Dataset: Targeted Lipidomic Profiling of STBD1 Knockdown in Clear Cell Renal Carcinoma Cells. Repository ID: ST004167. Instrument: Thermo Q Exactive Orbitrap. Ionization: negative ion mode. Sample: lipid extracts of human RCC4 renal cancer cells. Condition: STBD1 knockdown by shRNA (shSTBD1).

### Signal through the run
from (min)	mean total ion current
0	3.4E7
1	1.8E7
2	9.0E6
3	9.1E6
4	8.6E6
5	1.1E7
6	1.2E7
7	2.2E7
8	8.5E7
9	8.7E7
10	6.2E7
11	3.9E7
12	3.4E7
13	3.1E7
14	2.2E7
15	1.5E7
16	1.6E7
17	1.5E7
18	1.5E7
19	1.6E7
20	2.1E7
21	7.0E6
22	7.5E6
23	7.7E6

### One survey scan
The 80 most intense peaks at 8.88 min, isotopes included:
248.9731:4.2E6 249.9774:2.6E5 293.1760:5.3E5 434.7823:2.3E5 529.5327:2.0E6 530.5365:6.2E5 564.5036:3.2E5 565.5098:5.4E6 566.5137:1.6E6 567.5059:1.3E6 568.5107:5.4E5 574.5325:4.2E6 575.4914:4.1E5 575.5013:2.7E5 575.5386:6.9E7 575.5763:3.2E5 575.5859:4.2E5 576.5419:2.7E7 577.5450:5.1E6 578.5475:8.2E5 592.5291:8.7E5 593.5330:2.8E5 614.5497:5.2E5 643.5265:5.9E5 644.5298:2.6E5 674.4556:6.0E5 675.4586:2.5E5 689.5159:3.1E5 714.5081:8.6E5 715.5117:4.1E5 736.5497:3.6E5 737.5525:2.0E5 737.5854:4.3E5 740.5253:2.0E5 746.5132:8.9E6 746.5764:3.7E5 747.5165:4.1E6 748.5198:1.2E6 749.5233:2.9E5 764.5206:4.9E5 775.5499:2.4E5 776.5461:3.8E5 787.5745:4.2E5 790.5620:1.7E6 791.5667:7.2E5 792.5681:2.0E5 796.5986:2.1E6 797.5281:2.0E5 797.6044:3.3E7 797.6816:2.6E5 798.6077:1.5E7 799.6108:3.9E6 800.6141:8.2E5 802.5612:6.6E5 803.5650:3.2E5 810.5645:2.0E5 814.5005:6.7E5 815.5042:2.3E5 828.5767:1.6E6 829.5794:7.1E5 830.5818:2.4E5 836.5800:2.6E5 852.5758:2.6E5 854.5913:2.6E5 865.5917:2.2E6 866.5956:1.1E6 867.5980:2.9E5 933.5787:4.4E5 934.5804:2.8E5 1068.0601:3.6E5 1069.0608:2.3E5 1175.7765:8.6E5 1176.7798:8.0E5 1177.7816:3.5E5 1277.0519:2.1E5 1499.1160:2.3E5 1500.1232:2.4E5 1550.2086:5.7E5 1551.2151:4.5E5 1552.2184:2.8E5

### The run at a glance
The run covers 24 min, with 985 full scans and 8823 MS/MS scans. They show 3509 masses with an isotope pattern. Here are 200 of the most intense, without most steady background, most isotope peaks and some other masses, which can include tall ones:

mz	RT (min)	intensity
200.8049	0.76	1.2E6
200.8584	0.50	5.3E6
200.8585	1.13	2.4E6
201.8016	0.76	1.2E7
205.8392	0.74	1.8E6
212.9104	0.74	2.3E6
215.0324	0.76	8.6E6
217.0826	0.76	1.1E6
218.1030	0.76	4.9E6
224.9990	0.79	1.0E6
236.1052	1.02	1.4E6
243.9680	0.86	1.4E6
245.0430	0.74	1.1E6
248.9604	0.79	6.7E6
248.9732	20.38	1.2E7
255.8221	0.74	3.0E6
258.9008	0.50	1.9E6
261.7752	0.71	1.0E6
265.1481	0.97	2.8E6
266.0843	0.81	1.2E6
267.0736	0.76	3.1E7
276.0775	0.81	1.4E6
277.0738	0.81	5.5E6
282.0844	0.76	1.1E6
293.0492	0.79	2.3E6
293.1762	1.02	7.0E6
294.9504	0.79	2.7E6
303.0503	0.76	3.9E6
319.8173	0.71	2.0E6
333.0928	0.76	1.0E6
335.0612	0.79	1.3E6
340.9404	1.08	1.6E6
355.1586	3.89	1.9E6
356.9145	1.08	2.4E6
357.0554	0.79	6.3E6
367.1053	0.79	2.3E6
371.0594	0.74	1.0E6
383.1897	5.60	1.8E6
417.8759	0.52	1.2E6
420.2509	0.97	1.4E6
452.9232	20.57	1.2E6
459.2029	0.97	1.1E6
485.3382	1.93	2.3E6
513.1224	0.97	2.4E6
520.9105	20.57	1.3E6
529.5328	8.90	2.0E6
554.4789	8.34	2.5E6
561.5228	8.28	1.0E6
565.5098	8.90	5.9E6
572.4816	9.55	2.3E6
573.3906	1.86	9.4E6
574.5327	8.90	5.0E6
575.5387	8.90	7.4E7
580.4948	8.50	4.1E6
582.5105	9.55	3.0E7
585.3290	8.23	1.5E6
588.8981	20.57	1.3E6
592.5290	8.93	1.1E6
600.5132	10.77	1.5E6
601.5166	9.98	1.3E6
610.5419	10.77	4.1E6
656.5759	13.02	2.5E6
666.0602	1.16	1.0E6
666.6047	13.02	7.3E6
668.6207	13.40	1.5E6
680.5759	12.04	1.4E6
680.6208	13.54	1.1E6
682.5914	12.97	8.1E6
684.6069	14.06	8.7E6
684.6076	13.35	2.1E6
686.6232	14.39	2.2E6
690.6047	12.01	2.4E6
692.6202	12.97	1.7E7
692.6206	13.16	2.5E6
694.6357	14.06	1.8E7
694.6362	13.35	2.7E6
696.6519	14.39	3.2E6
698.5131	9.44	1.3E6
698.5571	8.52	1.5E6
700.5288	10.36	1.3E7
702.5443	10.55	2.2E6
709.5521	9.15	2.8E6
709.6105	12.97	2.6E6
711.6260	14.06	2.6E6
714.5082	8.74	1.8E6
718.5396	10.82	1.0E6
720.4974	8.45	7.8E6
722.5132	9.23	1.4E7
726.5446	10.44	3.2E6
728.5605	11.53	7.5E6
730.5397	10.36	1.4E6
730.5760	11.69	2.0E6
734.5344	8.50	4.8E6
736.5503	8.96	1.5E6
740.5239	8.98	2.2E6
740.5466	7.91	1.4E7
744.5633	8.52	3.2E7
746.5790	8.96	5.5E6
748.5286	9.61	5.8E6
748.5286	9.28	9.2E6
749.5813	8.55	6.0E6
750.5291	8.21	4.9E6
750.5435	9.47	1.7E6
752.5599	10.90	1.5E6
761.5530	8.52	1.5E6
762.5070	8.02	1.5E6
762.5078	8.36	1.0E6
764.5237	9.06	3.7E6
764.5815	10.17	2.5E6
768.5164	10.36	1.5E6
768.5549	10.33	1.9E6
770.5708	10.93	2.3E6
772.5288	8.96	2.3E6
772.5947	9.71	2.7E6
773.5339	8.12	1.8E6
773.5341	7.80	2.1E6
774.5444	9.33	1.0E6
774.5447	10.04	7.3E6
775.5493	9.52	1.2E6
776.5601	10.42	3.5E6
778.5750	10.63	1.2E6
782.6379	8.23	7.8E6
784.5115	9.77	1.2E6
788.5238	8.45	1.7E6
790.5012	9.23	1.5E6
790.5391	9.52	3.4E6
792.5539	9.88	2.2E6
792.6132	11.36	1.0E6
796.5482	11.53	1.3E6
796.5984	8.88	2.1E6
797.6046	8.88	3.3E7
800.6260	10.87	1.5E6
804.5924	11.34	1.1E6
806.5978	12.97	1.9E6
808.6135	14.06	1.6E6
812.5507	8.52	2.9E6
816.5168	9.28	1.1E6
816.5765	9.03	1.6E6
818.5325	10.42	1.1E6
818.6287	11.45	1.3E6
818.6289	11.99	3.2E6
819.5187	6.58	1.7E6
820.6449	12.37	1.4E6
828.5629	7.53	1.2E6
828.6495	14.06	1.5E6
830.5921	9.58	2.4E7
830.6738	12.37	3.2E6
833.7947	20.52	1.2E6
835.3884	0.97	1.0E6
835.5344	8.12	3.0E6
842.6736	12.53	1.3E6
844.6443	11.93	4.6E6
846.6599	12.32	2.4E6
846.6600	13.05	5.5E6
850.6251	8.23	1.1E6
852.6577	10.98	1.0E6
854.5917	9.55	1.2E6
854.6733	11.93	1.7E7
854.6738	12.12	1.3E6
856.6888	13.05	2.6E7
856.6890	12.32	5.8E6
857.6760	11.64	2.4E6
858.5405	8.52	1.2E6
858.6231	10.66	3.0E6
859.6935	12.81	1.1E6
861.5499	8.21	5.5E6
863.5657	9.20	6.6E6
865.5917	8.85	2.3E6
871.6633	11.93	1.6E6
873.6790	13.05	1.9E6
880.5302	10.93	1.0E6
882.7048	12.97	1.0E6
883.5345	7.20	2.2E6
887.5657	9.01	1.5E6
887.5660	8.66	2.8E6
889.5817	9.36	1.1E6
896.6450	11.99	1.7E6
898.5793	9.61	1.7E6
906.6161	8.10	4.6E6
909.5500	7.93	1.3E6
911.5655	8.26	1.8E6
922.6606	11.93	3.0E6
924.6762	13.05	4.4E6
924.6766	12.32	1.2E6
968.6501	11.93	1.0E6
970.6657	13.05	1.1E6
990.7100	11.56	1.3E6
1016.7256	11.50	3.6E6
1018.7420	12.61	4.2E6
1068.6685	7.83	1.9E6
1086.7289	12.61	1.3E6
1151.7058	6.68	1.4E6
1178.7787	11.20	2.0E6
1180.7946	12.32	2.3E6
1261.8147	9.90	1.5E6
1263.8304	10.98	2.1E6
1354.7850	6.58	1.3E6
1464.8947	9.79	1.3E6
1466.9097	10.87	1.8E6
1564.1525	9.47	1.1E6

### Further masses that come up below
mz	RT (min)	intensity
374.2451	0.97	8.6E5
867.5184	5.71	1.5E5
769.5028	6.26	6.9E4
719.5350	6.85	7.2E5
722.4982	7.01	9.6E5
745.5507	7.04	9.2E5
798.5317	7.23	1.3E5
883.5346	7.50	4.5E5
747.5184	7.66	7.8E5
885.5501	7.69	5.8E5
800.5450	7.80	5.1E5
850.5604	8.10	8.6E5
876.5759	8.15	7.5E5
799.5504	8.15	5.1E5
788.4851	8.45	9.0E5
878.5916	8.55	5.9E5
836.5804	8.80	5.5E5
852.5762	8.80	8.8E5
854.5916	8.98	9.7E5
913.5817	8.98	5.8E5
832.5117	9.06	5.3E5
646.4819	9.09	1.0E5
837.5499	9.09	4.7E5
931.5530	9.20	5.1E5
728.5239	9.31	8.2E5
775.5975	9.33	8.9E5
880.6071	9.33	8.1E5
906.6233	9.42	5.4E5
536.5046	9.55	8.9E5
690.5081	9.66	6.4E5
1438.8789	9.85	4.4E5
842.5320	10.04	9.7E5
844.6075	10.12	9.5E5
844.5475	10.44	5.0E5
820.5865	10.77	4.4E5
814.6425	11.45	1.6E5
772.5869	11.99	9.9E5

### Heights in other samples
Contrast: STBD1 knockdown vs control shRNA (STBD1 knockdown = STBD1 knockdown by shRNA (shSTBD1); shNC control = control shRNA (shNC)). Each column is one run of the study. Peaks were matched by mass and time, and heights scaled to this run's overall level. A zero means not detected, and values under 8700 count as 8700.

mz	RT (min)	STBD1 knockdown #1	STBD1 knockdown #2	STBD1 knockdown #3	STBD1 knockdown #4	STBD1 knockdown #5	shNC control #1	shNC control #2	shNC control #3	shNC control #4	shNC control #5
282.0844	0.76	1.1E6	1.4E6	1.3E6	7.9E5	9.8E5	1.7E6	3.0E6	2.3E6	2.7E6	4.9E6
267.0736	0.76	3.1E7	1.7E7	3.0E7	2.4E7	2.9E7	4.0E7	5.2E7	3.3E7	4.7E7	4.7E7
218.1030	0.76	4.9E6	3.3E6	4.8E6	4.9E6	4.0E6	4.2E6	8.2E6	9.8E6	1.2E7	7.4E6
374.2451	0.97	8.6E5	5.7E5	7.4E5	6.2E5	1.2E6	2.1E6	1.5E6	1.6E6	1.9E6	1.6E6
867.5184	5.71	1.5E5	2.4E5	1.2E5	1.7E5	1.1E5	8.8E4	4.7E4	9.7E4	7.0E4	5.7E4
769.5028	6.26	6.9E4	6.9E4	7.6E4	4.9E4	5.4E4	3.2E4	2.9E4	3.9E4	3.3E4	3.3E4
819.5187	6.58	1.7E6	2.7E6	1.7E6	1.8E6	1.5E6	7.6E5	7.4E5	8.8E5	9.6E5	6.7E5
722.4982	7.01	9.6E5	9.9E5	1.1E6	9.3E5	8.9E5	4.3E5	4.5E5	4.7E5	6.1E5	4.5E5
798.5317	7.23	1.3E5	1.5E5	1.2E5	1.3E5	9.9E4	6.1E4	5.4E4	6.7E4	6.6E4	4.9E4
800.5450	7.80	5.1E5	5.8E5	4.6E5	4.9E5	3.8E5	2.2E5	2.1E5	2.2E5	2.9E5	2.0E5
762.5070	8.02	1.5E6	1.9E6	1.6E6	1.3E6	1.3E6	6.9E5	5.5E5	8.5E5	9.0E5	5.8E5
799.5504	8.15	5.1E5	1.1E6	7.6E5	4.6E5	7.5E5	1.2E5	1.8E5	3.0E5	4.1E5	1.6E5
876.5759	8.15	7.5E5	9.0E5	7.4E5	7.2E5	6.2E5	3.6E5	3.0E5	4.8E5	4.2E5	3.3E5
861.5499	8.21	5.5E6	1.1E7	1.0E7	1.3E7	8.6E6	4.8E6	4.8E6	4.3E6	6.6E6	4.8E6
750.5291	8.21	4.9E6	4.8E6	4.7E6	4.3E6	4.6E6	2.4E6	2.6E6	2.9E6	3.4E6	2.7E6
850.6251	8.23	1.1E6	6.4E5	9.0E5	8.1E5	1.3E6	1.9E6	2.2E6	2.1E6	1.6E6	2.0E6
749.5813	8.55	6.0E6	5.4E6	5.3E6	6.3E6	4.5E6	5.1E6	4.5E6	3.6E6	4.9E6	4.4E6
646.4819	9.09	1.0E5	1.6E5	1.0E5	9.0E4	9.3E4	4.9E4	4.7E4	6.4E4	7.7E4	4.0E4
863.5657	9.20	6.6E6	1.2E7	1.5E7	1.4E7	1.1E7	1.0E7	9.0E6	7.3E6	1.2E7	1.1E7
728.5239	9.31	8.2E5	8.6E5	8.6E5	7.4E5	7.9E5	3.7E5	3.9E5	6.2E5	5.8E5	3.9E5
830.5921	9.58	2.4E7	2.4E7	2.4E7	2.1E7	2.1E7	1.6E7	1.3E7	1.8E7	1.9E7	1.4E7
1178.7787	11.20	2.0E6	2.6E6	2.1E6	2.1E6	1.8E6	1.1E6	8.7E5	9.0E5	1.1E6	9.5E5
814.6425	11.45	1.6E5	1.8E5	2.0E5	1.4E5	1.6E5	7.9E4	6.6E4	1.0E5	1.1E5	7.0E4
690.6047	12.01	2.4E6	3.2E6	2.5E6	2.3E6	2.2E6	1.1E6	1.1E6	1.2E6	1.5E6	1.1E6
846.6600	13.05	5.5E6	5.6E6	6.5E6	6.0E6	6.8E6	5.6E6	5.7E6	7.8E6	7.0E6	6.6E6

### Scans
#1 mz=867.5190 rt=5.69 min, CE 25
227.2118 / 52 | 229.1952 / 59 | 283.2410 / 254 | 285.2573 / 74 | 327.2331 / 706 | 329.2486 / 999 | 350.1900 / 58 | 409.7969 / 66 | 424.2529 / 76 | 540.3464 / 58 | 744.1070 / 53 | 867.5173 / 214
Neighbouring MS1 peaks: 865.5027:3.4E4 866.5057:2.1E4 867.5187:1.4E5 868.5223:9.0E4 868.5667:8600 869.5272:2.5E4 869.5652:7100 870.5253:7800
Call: Ion C50H76O10P-, likely [M-H]- of C50H77O10P; structure open. (p = 0.98). Class: Glycerophospholipids.
Fragment ions:
- 867.5173: precursor
- 329.2486: C22H33O2-
- 327.2331: C22H31O2-
- 229.1952: C17H25-

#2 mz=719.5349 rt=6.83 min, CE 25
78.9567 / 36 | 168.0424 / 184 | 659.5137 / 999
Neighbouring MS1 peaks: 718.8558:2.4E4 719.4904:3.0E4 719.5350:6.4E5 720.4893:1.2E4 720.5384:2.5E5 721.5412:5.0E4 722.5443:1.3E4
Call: [M+HCOO]- of SM 32:1;O2, C37H75N2O6P (rule-based lipid annotation).
Fragment ions:
- 659.5137: C36H72N2O6P- loss of C2H4O2
- 168.0424: C4H11NO4P-

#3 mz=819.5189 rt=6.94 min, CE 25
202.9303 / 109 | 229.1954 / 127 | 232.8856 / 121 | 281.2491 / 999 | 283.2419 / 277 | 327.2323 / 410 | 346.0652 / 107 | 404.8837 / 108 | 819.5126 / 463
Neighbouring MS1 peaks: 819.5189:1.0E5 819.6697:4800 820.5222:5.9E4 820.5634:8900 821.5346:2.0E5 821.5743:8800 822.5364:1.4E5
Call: Ion C46H76O10P-, likely [M-H]- of C46H77O10P; structure open. (p = 0.98). Class: Glycerophospholipids.
Fragment ions:
- 819.5126: precursor
- 327.2323: C22H31O2-
- 281.2491: C18H33O2-
- 229.1954: C17H25-

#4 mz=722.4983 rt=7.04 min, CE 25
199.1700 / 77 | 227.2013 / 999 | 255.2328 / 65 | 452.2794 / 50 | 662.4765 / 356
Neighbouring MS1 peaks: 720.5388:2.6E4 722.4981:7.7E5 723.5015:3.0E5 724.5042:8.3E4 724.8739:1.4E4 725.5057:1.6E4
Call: [M+HCOO]- of PC 14:0_14:0, C36H72NO8P (rule-based lipid annotation). The spectrum gives chain length, not branching or attachment site.
Fragment ions:
- 662.4765: C35H69NO8P- loss of C2H4O2
- 452.2794: C21H43NO7P-
- 255.2328: C16H31O2-
- 227.2013: C14H27O2-
- 199.1700: C12H23O2-

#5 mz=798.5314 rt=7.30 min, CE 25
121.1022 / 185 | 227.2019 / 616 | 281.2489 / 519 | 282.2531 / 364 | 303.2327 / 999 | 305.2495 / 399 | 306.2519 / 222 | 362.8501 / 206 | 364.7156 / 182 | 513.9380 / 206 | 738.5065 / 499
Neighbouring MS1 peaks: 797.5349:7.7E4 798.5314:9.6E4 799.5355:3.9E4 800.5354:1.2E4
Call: PC 14:0_20:4, C42H76NO8P, [M+HCOO]-; phosphatidylcholine by its class-specific fragments.
Fragment ions:
- 738.5065: C41H73NO8P- loss of C2H4O2
- 305.2495: C20H33O2-
- 303.2327: C20H31O2-
- 281.2489: C18H33O2-
- 227.2019: C14H27O2-
- 121.1022: C9H13-

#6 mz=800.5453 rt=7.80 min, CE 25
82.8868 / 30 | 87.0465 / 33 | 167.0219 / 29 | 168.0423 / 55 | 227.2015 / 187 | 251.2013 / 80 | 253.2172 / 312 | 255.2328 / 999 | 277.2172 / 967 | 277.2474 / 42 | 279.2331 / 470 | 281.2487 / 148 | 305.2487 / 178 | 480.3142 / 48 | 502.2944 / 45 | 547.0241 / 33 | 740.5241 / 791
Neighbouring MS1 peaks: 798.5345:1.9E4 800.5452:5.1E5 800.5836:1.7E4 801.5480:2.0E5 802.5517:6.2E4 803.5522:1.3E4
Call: phosphatidylcholine; PC 16:0_18:3; C42H78NO8P; [M+HCOO]-.
Fragment ions:
- 740.5241: C41H75NO8P- loss of C2H4O2
- 502.2944: C25H45NO7P-
- 305.2487: C20H33O2-
- 281.2487: C18H33O2-
- 279.2331: C18H31O2-
- 277.2172: C18H29O2-
- 255.2328: C16H31O2-
- 253.2172: C16H29O2-
- 251.2013: C16H27O2-
- 227.2015: C14H27O2-
- 168.0423: C4H11NO4P-

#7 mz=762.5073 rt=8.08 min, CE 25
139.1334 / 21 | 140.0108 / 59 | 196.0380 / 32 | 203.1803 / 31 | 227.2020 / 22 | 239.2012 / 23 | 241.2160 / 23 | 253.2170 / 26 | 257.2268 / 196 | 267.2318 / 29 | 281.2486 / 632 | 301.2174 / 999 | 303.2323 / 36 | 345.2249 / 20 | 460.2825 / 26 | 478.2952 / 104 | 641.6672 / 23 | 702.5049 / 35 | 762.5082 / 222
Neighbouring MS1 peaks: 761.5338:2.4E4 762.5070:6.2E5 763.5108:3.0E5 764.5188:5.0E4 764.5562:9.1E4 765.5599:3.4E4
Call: phosphatidylethanolamine; PE 18:1_20:5; C43H74NO8P; [M-H]-.
Fragment ions:
- 762.5082: precursor
- 301.2174: C20H29O2-
- 281.2486: C18H33O2-
- 257.2268: C19H29-
- 140.0108: C2H7NO4P-

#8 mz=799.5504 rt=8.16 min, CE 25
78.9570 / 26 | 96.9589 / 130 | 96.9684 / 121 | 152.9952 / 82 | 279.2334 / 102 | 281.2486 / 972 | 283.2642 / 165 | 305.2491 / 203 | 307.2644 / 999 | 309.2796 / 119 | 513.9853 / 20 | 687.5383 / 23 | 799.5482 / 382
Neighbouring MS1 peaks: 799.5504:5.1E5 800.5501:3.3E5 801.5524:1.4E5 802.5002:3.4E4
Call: phosphatidylglycerol (or its isomer BMP); PG 18:1_20:2; C44H81O10P; [M-H]-.
Fragment ions:
- 799.5482: precursor
- 309.2796: C20H37O2-
- 307.2644: C20H35O2-
- 305.2491: C20H33O2-
- 283.2642: C18H35O2-
- 281.2486: C18H33O2-
- 279.2334: C18H31O2-
- 152.9952: C3H6O5P-

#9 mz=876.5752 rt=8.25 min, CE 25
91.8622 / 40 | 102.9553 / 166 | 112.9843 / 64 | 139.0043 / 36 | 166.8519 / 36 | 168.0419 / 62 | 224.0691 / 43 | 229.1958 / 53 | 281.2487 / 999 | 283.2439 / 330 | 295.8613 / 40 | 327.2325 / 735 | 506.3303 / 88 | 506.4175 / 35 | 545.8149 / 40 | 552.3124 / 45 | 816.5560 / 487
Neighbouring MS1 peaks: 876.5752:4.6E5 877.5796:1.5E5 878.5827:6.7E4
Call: Lipid: PC 18:1_22:6 (C48H82NO8P, [M+HCOO]-).
Fragment ions:
- 816.5560: C47H79NO8P- loss of C2H4O2
- 327.2325: C22H31O2-
- 283.2439: C21H31-
- 281.2487: C18H33O2-
- 229.1958: C17H25-
- 224.0691: C7H15NO5P-

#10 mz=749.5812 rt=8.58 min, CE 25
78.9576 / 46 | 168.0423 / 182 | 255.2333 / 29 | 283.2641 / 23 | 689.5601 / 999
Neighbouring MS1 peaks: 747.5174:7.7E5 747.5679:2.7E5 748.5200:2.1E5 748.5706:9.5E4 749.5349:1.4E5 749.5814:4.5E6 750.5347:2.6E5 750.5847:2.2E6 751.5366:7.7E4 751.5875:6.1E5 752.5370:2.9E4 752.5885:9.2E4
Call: sphingomyelin; SM 34:0;O2; C39H81N2O6P; [M+HCOO]-.
Fragment ions:
- 689.5601: C38H78N2O6P- loss of C2H4O2
- 168.0423: C4H11NO4P-

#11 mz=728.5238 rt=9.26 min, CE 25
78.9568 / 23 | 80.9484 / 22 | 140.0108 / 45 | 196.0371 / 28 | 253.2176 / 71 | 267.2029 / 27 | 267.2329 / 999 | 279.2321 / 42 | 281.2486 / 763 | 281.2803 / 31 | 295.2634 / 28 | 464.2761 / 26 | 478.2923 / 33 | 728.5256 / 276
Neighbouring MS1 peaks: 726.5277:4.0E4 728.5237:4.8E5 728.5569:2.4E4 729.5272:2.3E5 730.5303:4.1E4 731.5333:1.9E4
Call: Lipid: PE 17:1_18:1 (C40H76NO8P, [M-H]-). Chain lengths come from the fragments; sn-positions and double-bond positions are open.
Fragment ions:
- 728.5256: precursor
- 281.2486: C18H33O2-
- 279.2321: C18H31O2-
- 267.2329: C17H31O2-
- 253.2176: C16H29O2-

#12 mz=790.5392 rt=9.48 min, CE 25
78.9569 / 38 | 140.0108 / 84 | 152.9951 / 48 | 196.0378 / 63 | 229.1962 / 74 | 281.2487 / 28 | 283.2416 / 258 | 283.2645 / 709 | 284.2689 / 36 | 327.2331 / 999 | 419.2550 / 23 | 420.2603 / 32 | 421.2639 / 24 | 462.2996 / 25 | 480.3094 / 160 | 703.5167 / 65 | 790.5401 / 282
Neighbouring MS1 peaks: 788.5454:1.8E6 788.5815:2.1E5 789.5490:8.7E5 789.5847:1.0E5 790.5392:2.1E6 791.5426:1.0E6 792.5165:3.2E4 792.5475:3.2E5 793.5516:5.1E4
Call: Fragments are those of a phosphatidylethanolamine. Mass fits PE 18:0_22:6, C45H78NO8P, as [M-H]-.
Fragment ions:
- 790.5401: precursor
- 480.3094: C23H47NO7P-
- 327.2331: C22H31O2-
- 283.2645: C18H35O2-
- 229.1962: C17H25-
- 196.0378: C5H11NO5P-
- 152.9951: C3H6O5P-
- 140.0108: C2H7NO4P-

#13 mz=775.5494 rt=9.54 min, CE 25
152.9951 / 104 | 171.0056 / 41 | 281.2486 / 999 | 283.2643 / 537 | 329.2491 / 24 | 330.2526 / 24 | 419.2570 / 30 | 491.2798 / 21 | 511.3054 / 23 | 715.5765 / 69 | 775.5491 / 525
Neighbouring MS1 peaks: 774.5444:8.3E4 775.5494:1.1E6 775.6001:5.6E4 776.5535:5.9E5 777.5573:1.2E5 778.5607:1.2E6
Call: PG 18:0_18:1, C42H81O10P, [M-H]-; phosphatidylglycerol (or its isomer BMP) by its class-specific fragments.
Fragment ions:
- 775.5491: precursor
- 283.2643: C18H35O2-
- 281.2486: C18H33O2-
- 171.0056: C3H8O6P-
- 152.9951: C3H6O5P-

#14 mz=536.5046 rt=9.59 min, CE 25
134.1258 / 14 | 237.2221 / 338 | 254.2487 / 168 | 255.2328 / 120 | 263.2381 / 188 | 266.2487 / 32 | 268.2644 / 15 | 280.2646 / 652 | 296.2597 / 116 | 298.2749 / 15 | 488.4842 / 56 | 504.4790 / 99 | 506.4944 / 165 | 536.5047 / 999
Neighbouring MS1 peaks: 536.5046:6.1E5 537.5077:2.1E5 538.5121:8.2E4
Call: C34H67NO3, seen as [M-H]-: Cer 34:1;O2. Belongs to ceramide.
Fragment ions:
- 536.5047: precursor
- 506.4944: C33H64NO2- loss of CH2O
- 504.4790: C33H62NO2- loss of CH4O
- 488.4842: C33H62NO- loss of CH4O2
- 296.2597: C18H34NO2-
- 280.2646: C18H34NO-
- 263.2381: C18H31O-
- 255.2328: C16H31O2-
- 254.2487: C16H32NO-
- 237.2221: C16H29O-

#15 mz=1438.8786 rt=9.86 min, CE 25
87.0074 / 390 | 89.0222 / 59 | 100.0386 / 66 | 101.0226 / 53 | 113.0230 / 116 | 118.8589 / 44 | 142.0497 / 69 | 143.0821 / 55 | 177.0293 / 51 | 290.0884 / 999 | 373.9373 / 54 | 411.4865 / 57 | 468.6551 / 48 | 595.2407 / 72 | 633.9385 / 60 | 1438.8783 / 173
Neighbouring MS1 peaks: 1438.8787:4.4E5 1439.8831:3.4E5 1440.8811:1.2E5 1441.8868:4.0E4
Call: [M-H]- of C71H129N3O26; a weak lead is GM2 d20:1/20:0, CCCCCCCCCCCCCCCC=CC(O)C(COC1OC(CO)C(OC2OC(CO)C(OC3OC(CO)C(O)C(O)C3NC(C)=O)C(OC3(C(=O)O)CC(O)C(NC(C)=O)C(C(O)C(O)CO)O3)C2O)C(O)C1O)NC(=O)CCCCCCCCCCCCCCCCCCC or something close to it. (p = 0.52).
Fragment ions:
- 1438.8783: precursor
- 290.0884: C11H16NO8-
- 143.0821: C6H11N2O2-
- 113.0230: C3H3N3O2-•

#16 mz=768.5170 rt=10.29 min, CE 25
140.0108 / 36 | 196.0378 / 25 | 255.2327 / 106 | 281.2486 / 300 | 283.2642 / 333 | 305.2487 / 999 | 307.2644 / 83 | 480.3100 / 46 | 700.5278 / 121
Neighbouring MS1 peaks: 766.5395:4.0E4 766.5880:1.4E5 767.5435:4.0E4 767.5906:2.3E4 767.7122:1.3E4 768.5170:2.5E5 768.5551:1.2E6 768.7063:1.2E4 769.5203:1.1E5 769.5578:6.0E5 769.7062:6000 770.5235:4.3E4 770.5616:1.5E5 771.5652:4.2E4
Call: Likely the lipid PE O-34:2 (C39H76NO7P, [M-H+HCOONa]-). Another ion of the same compound would help confirm this. (p = 0.89) The spectrum may be mixed.
Fragment ions:
- 480.3100: C23H47NO7P-
- 307.2644: C20H35O2-
- 305.2487: C20H33O2-
- 283.2642: C18H35O2-
- 281.2486: C18H33O2-
- 255.2327: C16H31O2-

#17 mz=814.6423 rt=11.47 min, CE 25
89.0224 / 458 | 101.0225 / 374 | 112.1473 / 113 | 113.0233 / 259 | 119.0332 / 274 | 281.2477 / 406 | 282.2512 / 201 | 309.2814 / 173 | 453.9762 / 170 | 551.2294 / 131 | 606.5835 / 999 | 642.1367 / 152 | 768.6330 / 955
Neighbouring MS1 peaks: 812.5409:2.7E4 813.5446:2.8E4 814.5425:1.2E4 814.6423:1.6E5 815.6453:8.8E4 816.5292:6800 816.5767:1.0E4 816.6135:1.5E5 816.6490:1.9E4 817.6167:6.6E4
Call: [M+HCOO]- of HexCer 39:1;O2, C45H87NO8.

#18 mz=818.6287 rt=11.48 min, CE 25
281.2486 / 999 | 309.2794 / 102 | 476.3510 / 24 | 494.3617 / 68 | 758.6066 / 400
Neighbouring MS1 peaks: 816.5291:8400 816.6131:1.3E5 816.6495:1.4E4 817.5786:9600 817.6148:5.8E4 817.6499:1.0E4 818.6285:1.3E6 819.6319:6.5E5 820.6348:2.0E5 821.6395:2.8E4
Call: Tentatively the lipid PC O-36:1 (C44H88NO7P, [M+HCOO]-). (p = 0.61).
Fragment ions:
- 758.6066: C43H85NO7P- loss of C2H4O2
- 494.3617: C25H53NO6P-
- 309.2794: C20H37O2-
- 281.2486: C18H33O2-

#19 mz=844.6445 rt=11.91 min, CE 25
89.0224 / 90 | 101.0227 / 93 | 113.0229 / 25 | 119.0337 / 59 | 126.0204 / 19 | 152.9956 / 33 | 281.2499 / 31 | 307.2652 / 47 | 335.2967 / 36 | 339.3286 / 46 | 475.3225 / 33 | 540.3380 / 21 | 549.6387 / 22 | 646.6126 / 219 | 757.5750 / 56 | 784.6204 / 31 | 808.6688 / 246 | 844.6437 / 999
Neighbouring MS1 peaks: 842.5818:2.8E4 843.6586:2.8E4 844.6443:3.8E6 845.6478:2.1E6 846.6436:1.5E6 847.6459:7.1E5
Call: Likely the lipid HexCer 42:2;O2 (C48H91NO8, [M+Cl]-). Another ion of the same compound would help confirm this. (p = 0.83).
Fragment ions:
- 844.6437: precursor
- 808.6688: C48H90NO8- loss of HCl
- 784.6204: C46H87ClNO6- loss of C2H4O2
- 757.5750: C44H82ClO7- loss of C4H9NO
- 646.6126: C42H80NO3- loss of C6H11ClO5
- 152.9956: C4H6ClO4-
- 126.0204: C5H4NO3-

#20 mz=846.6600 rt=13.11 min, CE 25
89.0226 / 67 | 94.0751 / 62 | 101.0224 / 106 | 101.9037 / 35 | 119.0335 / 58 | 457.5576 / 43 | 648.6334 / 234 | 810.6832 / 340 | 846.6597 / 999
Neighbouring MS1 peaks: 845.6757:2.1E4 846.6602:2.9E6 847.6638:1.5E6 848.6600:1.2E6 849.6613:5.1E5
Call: Likely the lipid HexCer 42:1;O2 (C48H93NO8, [M+Cl]-). (p = 0.71).
Fragment ions:
- 846.6597: precursor
- 810.6832: C48H92NO8- loss of HCl

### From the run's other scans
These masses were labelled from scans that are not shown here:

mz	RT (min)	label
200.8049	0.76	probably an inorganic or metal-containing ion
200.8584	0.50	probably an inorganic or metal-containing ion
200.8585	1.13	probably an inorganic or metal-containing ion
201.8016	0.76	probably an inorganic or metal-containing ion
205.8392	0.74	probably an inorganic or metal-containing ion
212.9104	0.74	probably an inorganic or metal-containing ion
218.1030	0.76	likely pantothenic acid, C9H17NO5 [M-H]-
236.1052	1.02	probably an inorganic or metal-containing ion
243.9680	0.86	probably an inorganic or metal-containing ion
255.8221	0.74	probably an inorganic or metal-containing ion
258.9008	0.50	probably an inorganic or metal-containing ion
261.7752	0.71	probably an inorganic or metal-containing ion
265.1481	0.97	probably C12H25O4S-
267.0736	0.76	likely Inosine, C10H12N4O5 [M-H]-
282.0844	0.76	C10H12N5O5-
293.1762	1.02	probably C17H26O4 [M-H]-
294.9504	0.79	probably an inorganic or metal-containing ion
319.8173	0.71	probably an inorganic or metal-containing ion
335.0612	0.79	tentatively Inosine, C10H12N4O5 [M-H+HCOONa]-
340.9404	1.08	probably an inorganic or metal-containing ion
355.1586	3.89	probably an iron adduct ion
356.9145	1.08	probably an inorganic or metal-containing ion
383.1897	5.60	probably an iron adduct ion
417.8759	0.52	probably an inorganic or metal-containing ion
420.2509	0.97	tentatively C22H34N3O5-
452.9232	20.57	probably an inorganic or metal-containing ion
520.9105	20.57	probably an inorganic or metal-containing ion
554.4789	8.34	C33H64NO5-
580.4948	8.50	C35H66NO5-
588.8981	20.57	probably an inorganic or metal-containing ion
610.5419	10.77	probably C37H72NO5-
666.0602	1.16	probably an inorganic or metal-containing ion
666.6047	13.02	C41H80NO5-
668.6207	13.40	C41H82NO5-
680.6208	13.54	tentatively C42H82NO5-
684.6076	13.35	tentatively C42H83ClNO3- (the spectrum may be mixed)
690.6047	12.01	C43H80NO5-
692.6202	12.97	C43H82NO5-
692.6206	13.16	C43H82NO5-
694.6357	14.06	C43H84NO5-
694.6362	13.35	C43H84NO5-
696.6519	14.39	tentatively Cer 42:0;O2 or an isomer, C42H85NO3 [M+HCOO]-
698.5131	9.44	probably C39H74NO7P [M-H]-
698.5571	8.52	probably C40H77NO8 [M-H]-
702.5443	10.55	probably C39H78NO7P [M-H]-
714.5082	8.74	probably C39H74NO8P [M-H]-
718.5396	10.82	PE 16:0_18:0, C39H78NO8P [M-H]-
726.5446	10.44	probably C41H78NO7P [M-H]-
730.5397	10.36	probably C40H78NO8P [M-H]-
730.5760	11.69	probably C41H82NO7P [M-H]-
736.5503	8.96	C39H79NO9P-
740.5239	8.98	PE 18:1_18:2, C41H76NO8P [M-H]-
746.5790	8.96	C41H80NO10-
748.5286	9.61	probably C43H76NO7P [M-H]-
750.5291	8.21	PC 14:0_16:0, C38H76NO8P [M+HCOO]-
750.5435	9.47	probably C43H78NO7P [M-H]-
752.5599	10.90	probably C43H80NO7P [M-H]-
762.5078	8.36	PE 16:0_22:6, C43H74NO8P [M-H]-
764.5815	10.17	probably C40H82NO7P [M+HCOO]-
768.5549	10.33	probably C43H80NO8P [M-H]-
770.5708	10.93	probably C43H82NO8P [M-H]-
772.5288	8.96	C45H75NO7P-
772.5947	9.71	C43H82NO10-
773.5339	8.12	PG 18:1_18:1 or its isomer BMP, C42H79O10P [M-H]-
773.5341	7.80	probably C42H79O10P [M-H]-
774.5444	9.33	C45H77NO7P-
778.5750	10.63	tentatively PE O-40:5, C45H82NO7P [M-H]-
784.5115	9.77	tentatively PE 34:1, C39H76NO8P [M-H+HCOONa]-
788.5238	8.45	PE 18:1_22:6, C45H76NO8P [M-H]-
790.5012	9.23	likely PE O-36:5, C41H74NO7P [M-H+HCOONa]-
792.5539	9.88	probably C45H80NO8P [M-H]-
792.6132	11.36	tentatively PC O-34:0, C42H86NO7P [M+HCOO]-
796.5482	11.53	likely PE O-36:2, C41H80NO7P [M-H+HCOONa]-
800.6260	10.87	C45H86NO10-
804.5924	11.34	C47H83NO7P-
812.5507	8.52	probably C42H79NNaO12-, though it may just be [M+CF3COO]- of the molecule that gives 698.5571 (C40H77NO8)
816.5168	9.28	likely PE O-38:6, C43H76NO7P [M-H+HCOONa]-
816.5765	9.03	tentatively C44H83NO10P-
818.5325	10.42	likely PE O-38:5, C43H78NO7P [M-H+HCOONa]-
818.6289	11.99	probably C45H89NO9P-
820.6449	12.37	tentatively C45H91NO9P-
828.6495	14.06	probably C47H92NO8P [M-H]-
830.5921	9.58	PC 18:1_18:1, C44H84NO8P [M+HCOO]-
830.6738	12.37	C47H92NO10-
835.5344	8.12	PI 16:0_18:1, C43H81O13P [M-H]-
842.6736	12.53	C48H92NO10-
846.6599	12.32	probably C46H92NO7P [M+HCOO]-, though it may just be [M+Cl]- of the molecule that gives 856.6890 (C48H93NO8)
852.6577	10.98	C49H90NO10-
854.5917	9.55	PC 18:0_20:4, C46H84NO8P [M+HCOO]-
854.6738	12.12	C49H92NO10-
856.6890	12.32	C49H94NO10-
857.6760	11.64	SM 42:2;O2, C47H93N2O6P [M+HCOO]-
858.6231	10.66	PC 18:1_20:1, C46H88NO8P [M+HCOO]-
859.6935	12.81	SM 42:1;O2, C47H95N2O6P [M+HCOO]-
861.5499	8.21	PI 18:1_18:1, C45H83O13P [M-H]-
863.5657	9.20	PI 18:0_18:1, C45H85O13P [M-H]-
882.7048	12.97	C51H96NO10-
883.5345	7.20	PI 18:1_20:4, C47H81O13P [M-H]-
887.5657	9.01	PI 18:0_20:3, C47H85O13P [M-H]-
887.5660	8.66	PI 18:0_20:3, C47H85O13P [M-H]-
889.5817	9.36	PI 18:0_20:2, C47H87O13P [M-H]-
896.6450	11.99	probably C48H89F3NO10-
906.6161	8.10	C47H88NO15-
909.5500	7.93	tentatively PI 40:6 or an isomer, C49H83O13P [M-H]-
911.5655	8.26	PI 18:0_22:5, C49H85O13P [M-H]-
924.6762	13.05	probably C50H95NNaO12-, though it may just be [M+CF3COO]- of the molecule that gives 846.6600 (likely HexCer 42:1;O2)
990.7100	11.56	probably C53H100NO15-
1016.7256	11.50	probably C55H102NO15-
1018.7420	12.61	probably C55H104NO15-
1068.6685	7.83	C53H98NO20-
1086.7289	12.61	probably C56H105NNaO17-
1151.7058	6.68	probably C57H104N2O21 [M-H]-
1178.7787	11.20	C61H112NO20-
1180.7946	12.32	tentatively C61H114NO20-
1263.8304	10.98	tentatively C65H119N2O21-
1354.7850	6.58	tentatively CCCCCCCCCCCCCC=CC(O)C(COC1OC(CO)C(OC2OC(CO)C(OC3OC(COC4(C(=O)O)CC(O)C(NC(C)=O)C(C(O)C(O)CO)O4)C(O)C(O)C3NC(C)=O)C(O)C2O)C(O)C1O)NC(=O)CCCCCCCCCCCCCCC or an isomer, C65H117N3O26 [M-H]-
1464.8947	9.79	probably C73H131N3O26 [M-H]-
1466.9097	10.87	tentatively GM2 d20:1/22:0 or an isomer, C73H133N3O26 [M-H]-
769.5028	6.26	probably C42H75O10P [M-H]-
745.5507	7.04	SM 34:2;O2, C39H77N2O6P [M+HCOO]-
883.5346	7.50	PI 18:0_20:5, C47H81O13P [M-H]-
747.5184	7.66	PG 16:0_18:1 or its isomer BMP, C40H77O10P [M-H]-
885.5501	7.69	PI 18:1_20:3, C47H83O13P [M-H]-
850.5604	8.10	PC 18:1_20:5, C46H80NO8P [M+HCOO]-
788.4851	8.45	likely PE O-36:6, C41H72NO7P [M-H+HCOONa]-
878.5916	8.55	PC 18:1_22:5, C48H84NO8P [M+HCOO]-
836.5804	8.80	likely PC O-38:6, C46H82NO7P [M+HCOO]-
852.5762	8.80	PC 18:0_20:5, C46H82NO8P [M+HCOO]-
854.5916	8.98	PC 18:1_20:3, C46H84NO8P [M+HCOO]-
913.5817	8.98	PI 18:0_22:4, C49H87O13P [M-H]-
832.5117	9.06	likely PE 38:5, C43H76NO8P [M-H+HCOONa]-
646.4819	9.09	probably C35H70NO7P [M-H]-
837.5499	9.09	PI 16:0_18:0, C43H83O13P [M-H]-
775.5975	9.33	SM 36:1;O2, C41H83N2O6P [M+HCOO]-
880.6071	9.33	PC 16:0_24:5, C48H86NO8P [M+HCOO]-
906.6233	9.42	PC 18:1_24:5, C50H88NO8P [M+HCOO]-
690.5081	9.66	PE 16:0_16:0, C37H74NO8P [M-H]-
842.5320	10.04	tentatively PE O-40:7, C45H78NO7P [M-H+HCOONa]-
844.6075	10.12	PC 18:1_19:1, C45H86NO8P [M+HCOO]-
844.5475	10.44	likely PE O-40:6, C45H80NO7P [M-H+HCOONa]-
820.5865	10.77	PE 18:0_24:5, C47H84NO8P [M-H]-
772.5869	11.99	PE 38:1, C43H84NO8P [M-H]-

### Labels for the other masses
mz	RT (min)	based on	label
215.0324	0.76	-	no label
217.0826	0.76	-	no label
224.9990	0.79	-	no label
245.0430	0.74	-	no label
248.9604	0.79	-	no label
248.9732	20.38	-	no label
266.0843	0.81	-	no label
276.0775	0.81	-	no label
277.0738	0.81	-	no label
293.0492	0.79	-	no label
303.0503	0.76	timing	probably [M+Cl]- of the molecule that gives 267.0736 (likely Inosine)
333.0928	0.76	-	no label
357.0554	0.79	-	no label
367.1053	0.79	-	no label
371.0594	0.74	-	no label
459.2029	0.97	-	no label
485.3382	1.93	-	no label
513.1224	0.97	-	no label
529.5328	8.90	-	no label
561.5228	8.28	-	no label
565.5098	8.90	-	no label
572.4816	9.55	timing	probably [M+Cl]- of the molecule that gives 536.5046 (putatively Cer 34:1;O2)
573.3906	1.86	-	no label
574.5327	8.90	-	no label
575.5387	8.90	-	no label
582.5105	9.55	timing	probably [M+HCOO]- of the molecule that gives 536.5046 (putatively Cer 34:1;O2)
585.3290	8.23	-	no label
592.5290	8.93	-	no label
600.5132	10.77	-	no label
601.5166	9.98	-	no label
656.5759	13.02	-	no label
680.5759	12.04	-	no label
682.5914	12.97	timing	probably [M+Cl]- of the molecule that gives 692.6202 (C42H81NO3)
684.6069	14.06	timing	probably [M+Cl]- of the molecule that gives 694.6357 (C42H83NO3)
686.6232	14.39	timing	probably [M+Cl]- of the molecule that gives 696.6519 (tentatively Cer 42:0;O2 or an isomer)
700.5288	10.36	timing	probably [M-H]- of the molecule that gives 768.5164 (likely PE O-34:2)
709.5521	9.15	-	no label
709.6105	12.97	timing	probably [M+NO3]- of the molecule that gives 692.6202 (C42H81NO3)
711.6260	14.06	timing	probably [M+NO3]- of the molecule that gives 694.6357 (C42H83NO3)
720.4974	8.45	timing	probably [M-H]- of the molecule that gives 788.4851 (likely PE O-36:6)
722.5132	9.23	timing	probably [M-H]- of the molecule that gives 790.5012 (likely PE O-36:5)
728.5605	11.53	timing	probably [M-H]- of the molecule that gives 796.5482 (likely PE O-36:2)
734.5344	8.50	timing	probably [M+Cl]- of the molecule that gives 698.5571 (C40H77NO8)
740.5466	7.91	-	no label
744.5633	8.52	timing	probably [M+HCOO]- of the molecule that gives 698.5571 (C40H77NO8)
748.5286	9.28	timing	probably [M-H]- of the molecule that gives 816.5168 (likely PE O-38:6)
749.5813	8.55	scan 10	SM 34:0;O2, C39H81N2O6P [M+HCOO]-
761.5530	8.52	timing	probably [M+NO3]- of the molecule that gives 698.5571 (C40H77NO8)
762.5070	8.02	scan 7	PE 18:1_20:5, C43H74NO8P [M-H]-
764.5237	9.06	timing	probably [M-H]- of the molecule that gives 832.5117 (likely PE 38:5)
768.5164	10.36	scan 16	likely PE O-34:2, C39H76NO7P [M-H+HCOONa]- (the spectrum may be mixed)
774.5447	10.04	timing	probably [M-H]- of the molecule that gives 842.5320 (tentatively PE O-40:7)
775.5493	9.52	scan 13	PG 18:0_18:1 or its isomer BMP, C42H81O10P [M-H]-
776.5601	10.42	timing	probably [M-H]- of the molecule that gives 844.5475 (likely PE O-40:6)
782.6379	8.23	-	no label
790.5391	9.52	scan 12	PE 18:0_22:6, C45H78NO8P [M-H]-
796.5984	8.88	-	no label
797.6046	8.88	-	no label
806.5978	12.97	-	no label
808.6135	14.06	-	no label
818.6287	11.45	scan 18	tentatively PC O-36:1, C44H88NO7P [M+HCOO]-
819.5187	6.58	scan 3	probably C46H77O10P [M-H]-
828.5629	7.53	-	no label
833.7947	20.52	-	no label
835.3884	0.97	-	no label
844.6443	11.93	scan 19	likely HexCer 42:2;O2, C48H91NO8 [M+Cl]-
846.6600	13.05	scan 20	likely HexCer 42:1;O2, C48H93NO8 [M+Cl]-
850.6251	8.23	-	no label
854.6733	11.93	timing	probably [M+HCOO]- of the molecule that gives 844.6443 (likely HexCer 42:2;O2)
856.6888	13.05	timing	probably [M+HCOO]- of the molecule that gives 846.6600 (likely HexCer 42:1;O2)
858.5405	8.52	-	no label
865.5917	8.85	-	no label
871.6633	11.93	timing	probably [M+NO3]- of the molecule that gives 844.6443 (likely HexCer 42:2;O2)
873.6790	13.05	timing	probably [M+NO3]- of the molecule that gives 846.6600 (likely HexCer 42:1;O2)
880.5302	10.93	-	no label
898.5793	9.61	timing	probably [M+HCOO+HCOONa]- of the molecule that gives 830.5921 (PC 18:1_18:1)
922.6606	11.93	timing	probably [M+CF3COO]- of the molecule that gives 844.6443 (likely HexCer 42:2;O2)
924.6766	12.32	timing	probably [M+HCOO+HCOONa]- of the molecule that gives 856.6890 (C48H93NO8)
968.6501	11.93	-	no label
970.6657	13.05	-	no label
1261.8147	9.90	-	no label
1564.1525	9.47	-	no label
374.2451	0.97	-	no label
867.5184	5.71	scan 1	probably C50H77O10P [M-H]-
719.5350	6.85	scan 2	SM 32:1;O2, C37H75N2O6P [M+HCOO]-
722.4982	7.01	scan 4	PC 14:0_14:0, C36H72NO8P [M+HCOO]-
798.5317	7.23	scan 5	PC 14:0_20:4, C42H76NO8P [M+HCOO]-
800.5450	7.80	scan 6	PC 16:0_18:3, C42H78NO8P [M+HCOO]-
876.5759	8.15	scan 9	PC 18:1_22:6, C48H82NO8P [M+HCOO]-
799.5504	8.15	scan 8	PG 18:1_20:2 or its isomer BMP, C44H81O10P [M-H]-
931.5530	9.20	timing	probably [M-H+HCOONa]- of the molecule that gives 863.5657 (PI 18:0_18:1)
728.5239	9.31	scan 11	PE 17:1_18:1, C40H76NO8P [M-H]-
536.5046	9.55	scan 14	putatively Cer 34:1;O2, C34H67NO3 [M-H]-
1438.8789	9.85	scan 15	tentatively GM2 d20:1/20:0 or an isomer, C71H129N3O26 [M-H]-
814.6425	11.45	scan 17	likely HexCer 39:1;O2, C45H87NO8 [M+HCOO]-

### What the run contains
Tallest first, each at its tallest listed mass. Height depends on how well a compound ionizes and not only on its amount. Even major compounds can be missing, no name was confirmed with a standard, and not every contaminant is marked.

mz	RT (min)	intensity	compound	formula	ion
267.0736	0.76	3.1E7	likely Inosine	C10H12N4O5	[M-H]-
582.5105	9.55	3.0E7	putatively Cer 34:1;O2	C34H67NO3	probably [M+HCOO]-
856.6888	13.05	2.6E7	likely HexCer 42:1;O2	C48H93NO8	probably [M+HCOO]-
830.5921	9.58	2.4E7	PC 18:1_18:1	C44H84NO8P	[M+HCOO]-
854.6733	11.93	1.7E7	likely HexCer 42:2;O2	C48H91NO8	probably [M+HCOO]-
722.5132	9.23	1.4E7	likely PE O-36:5	C41H74NO7P	probably [M-H]-
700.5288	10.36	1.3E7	likely PE O-34:2 (the spectrum may be mixed)	C39H76NO7P	probably [M-H]-
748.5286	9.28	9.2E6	likely PE O-38:6	C43H76NO7P	probably [M-H]-
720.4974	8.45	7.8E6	likely PE O-36:6	C41H72NO7P	probably [M-H]-
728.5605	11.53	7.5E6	likely PE O-36:2	C41H80NO7P	probably [M-H]-
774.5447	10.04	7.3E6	tentatively PE O-40:7	C45H78NO7P	probably [M-H]-
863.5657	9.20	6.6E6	PI 18:0_18:1	C45H85O13P	[M-H]-
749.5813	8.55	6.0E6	SM 34:0;O2	C39H81N2O6P	[M+HCOO]-
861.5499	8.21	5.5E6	PI 18:1_18:1	C45H83O13P	[M-H]-
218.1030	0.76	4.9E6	likely pantothenic acid	C9H17NO5	[M-H]-
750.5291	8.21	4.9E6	PC 14:0_16:0	C38H76NO8P	[M+HCOO]-
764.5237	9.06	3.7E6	likely PE 38:5	C43H76NO8P	probably [M-H]-
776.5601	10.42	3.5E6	likely PE O-40:6	C45H80NO7P	probably [M-H]-
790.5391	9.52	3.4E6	PE 18:0_22:6	C45H78NO8P	[M-H]-
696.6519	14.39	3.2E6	tentatively Cer 42:0;O2 or an isomer	C42H85NO3	[M+HCOO]-
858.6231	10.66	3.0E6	PC 18:1_20:1	C46H88NO8P	[M+HCOO]-
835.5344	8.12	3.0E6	PI 16:0_18:1	C43H81O13P	[M-H]-
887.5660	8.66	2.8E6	PI 18:0_20:3	C47H85O13P	[M-H]-
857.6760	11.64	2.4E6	SM 42:2;O2	C47H93N2O6P	[M+HCOO]-
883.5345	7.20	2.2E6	PI 18:1_20:4	C47H81O13P	[M-H]-
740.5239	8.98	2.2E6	PE 18:1_18:2	C41H76NO8P	[M-H]-
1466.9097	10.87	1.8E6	tentatively GM2 d20:1/22:0 or an isomer	C73H133N3O26	[M-H]-
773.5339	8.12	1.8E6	PG 18:1_18:1 or its isomer BMP	C42H79O10P	[M-H]-
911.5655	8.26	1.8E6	PI 18:0_22:5	C49H85O13P	[M-H]-
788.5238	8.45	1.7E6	PE 18:1_22:6	C45H76NO8P	[M-H]-
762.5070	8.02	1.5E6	PE 18:1_20:5	C43H74NO8P	[M-H]-
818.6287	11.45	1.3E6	tentatively PC O-36:1	C44H88NO7P	[M+HCOO]-
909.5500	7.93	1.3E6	tentatively PI 40:6 or an isomer	C49H83O13P	[M-H]-
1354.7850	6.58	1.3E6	tentatively CCCCCCCCCCCCCC=CC(O)C(COC1OC(CO)C(OC2OC(CO)C(OC3OC(COC4(C(=O)O)CC(O)C(NC(C)=O)C(C(O)C(O)CO)O4)C(O)C(O)C3NC(C)=O)C(O)C2O)C(O)C1O)NC(=O)CCCCCCCCCCCCCCC or an isomer	C65H117N3O26	[M-H]-
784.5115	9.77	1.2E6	tentatively PE 34:1	C39H76NO8P	[M-H+HCOONa]-
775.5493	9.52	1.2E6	PG 18:0_18:1 or its isomer BMP	C42H81O10P	[M-H]-
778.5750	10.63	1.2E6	tentatively PE O-40:5	C45H82NO7P	[M-H]-
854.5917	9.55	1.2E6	PC 18:0_20:4	C46H84NO8P	[M+HCOO]-
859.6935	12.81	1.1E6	SM 42:1;O2	C47H95N2O6P	[M+HCOO]-
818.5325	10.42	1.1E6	likely PE O-38:5	C43H78NO7P	[M-H+HCOONa]-
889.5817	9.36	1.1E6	PI 18:0_20:2	C47H87O13P	[M-H]-
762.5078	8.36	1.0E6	PE 16:0_22:6	C43H74NO8P	[M-H]-
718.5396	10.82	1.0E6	PE 16:0_18:0	C39H78NO8P	[M-H]-
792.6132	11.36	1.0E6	tentatively PC O-34:0	C42H86NO7P	[M+HCOO]-
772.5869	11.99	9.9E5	PE 38:1	C43H84NO8P	[M-H]-
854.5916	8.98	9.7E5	PC 18:1_20:3	C46H84NO8P	[M+HCOO]-
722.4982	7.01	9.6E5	PC 14:0_14:0	C36H72NO8P	[M+HCOO]-
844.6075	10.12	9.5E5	PC 18:1_19:1	C45H86NO8P	[M+HCOO]-
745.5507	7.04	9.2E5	SM 34:2;O2	C39H77N2O6P	[M+HCOO]-
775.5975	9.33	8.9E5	SM 36:1;O2	C41H83N2O6P	[M+HCOO]-
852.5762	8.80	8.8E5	PC 18:0_20:5	C46H82NO8P	[M+HCOO]-
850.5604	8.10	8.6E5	PC 18:1_20:5	C46H80NO8P	[M+HCOO]-
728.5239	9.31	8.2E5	PE 17:1_18:1	C40H76NO8P	[M-H]-
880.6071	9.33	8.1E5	PC 16:0_24:5	C48H86NO8P	[M+HCOO]-
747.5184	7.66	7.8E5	PG 16:0_18:1 or its isomer BMP	C40H77O10P	[M-H]-
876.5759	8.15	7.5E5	PC 18:1_22:6	C48H82NO8P	[M+HCOO]-
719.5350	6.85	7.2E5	SM 32:1;O2	C37H75N2O6P	[M+HCOO]-
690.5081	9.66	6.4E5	PE 16:0_16:0	C37H74NO8P	[M-H]-
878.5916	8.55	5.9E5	PC 18:1_22:5	C48H84NO8P	[M+HCOO]-
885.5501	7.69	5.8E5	PI 18:1_20:3	C47H83O13P	[M-H]-
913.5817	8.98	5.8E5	PI 18:0_22:4	C49H87O13P	[M-H]-
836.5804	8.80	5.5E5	likely PC O-38:6	C46H82NO7P	[M+HCOO]-
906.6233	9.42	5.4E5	PC 18:1_24:5	C50H88NO8P	[M+HCOO]-
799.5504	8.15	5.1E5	PG 18:1_20:2 or its isomer BMP	C44H81O10P	[M-H]-
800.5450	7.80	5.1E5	PC 16:0_18:3	C42H78NO8P	[M+HCOO]-
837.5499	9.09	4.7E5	PI 16:0_18:0	C43H83O13P	[M-H]-
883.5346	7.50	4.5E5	PI 18:0_20:5	C47H81O13P	[M-H]-
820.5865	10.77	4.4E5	PE 18:0_24:5	C47H84NO8P	[M-H]-
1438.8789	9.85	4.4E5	tentatively GM2 d20:1/20:0 or an isomer	C71H129N3O26	[M-H]-

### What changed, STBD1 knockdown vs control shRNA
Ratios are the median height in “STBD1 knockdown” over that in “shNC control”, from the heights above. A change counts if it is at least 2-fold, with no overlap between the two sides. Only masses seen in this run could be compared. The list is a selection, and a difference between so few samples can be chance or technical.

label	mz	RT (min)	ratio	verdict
PG 18:1_20:2 or its isomer BMP, C44H81O10P [M-H]-	799.5504	8.15	4.2	more in STBD1 knockdown
probably C46H77O10P [M-H]-	819.5187	6.58	2.2	more in STBD1 knockdown
PC 16:0_18:3, C42H78NO8P [M+HCOO]-	800.5450	7.80	2.2	more in STBD1 knockdown
C61H112NO20-	1178.7787	11.20	2.2	more in STBD1 knockdown
C43H80NO5-	690.6047	12.01	2.2	more in STBD1 knockdown
PE 18:1_20:5, C43H74NO8P [M-H]-	762.5070	8.02	2.2	more in STBD1 knockdown
probably C50H77O10P [M-H]-	867.5184	5.71	2.1	more in STBD1 knockdown
PC 14:0_14:0, C36H72NO8P [M+HCOO]-	722.4982	7.01	2.1	more in STBD1 knockdown
PC 14:0_20:4, C42H76NO8P [M+HCOO]-	798.5317	7.23	2.1	more in STBD1 knockdown
PE 17:1_18:1, C40H76NO8P [M-H]-	728.5239	9.31	2.1	more in STBD1 knockdown
probably C42H75O10P [M-H]-	769.5028	6.26	2.1	more in STBD1 knockdown
PI 18:1_18:1, C45H83O13P [M-H]-	861.5499	8.21	2.1	not clearly different
PC 18:1_22:6, C48H82NO8P [M+HCOO]-	876.5759	8.15	2.1	more in STBD1 knockdown
probably C35H70NO7P [M-H]-	646.4819	9.09	2.04	more in STBD1 knockdown
likely HexCer 39:1;O2, C45H87NO8 [M+HCOO]-	814.6425	11.45	2.03	more in STBD1 knockdown
PC 14:0_16:0, C38H76NO8P [M+HCOO]-	750.5291	8.21	1.7	not clearly different
PC 18:1_18:1, C44H84NO8P [M+HCOO]-	830.5921	9.58	1.5	not clearly different
PI 18:0_18:1, C45H85O13P [M-H]-	863.5657	9.20	1.2	not clearly different
SM 34:0;O2, C39H81N2O6P [M+HCOO]-	749.5813	8.55	1.2	not clearly different
likely HexCer 42:1;O2, C48H93NO8 [M+Cl]-	846.6600	13.05	0.91	not clearly different
likely Inosine, C10H12N4O5 [M-H]-	267.0736	0.76	0.62	not clearly different
likely pantothenic acid, C9H17NO5 [M-H]-	218.1030	0.76	0.59	not clearly different
no label	374.2451	0.97	0.46	less in STBD1 knockdown
no label	850.6251	8.23	0.45	less in STBD1 knockdown
C10H12N5O5-	282.0844	0.76	0.41	less in STBD1 knockdown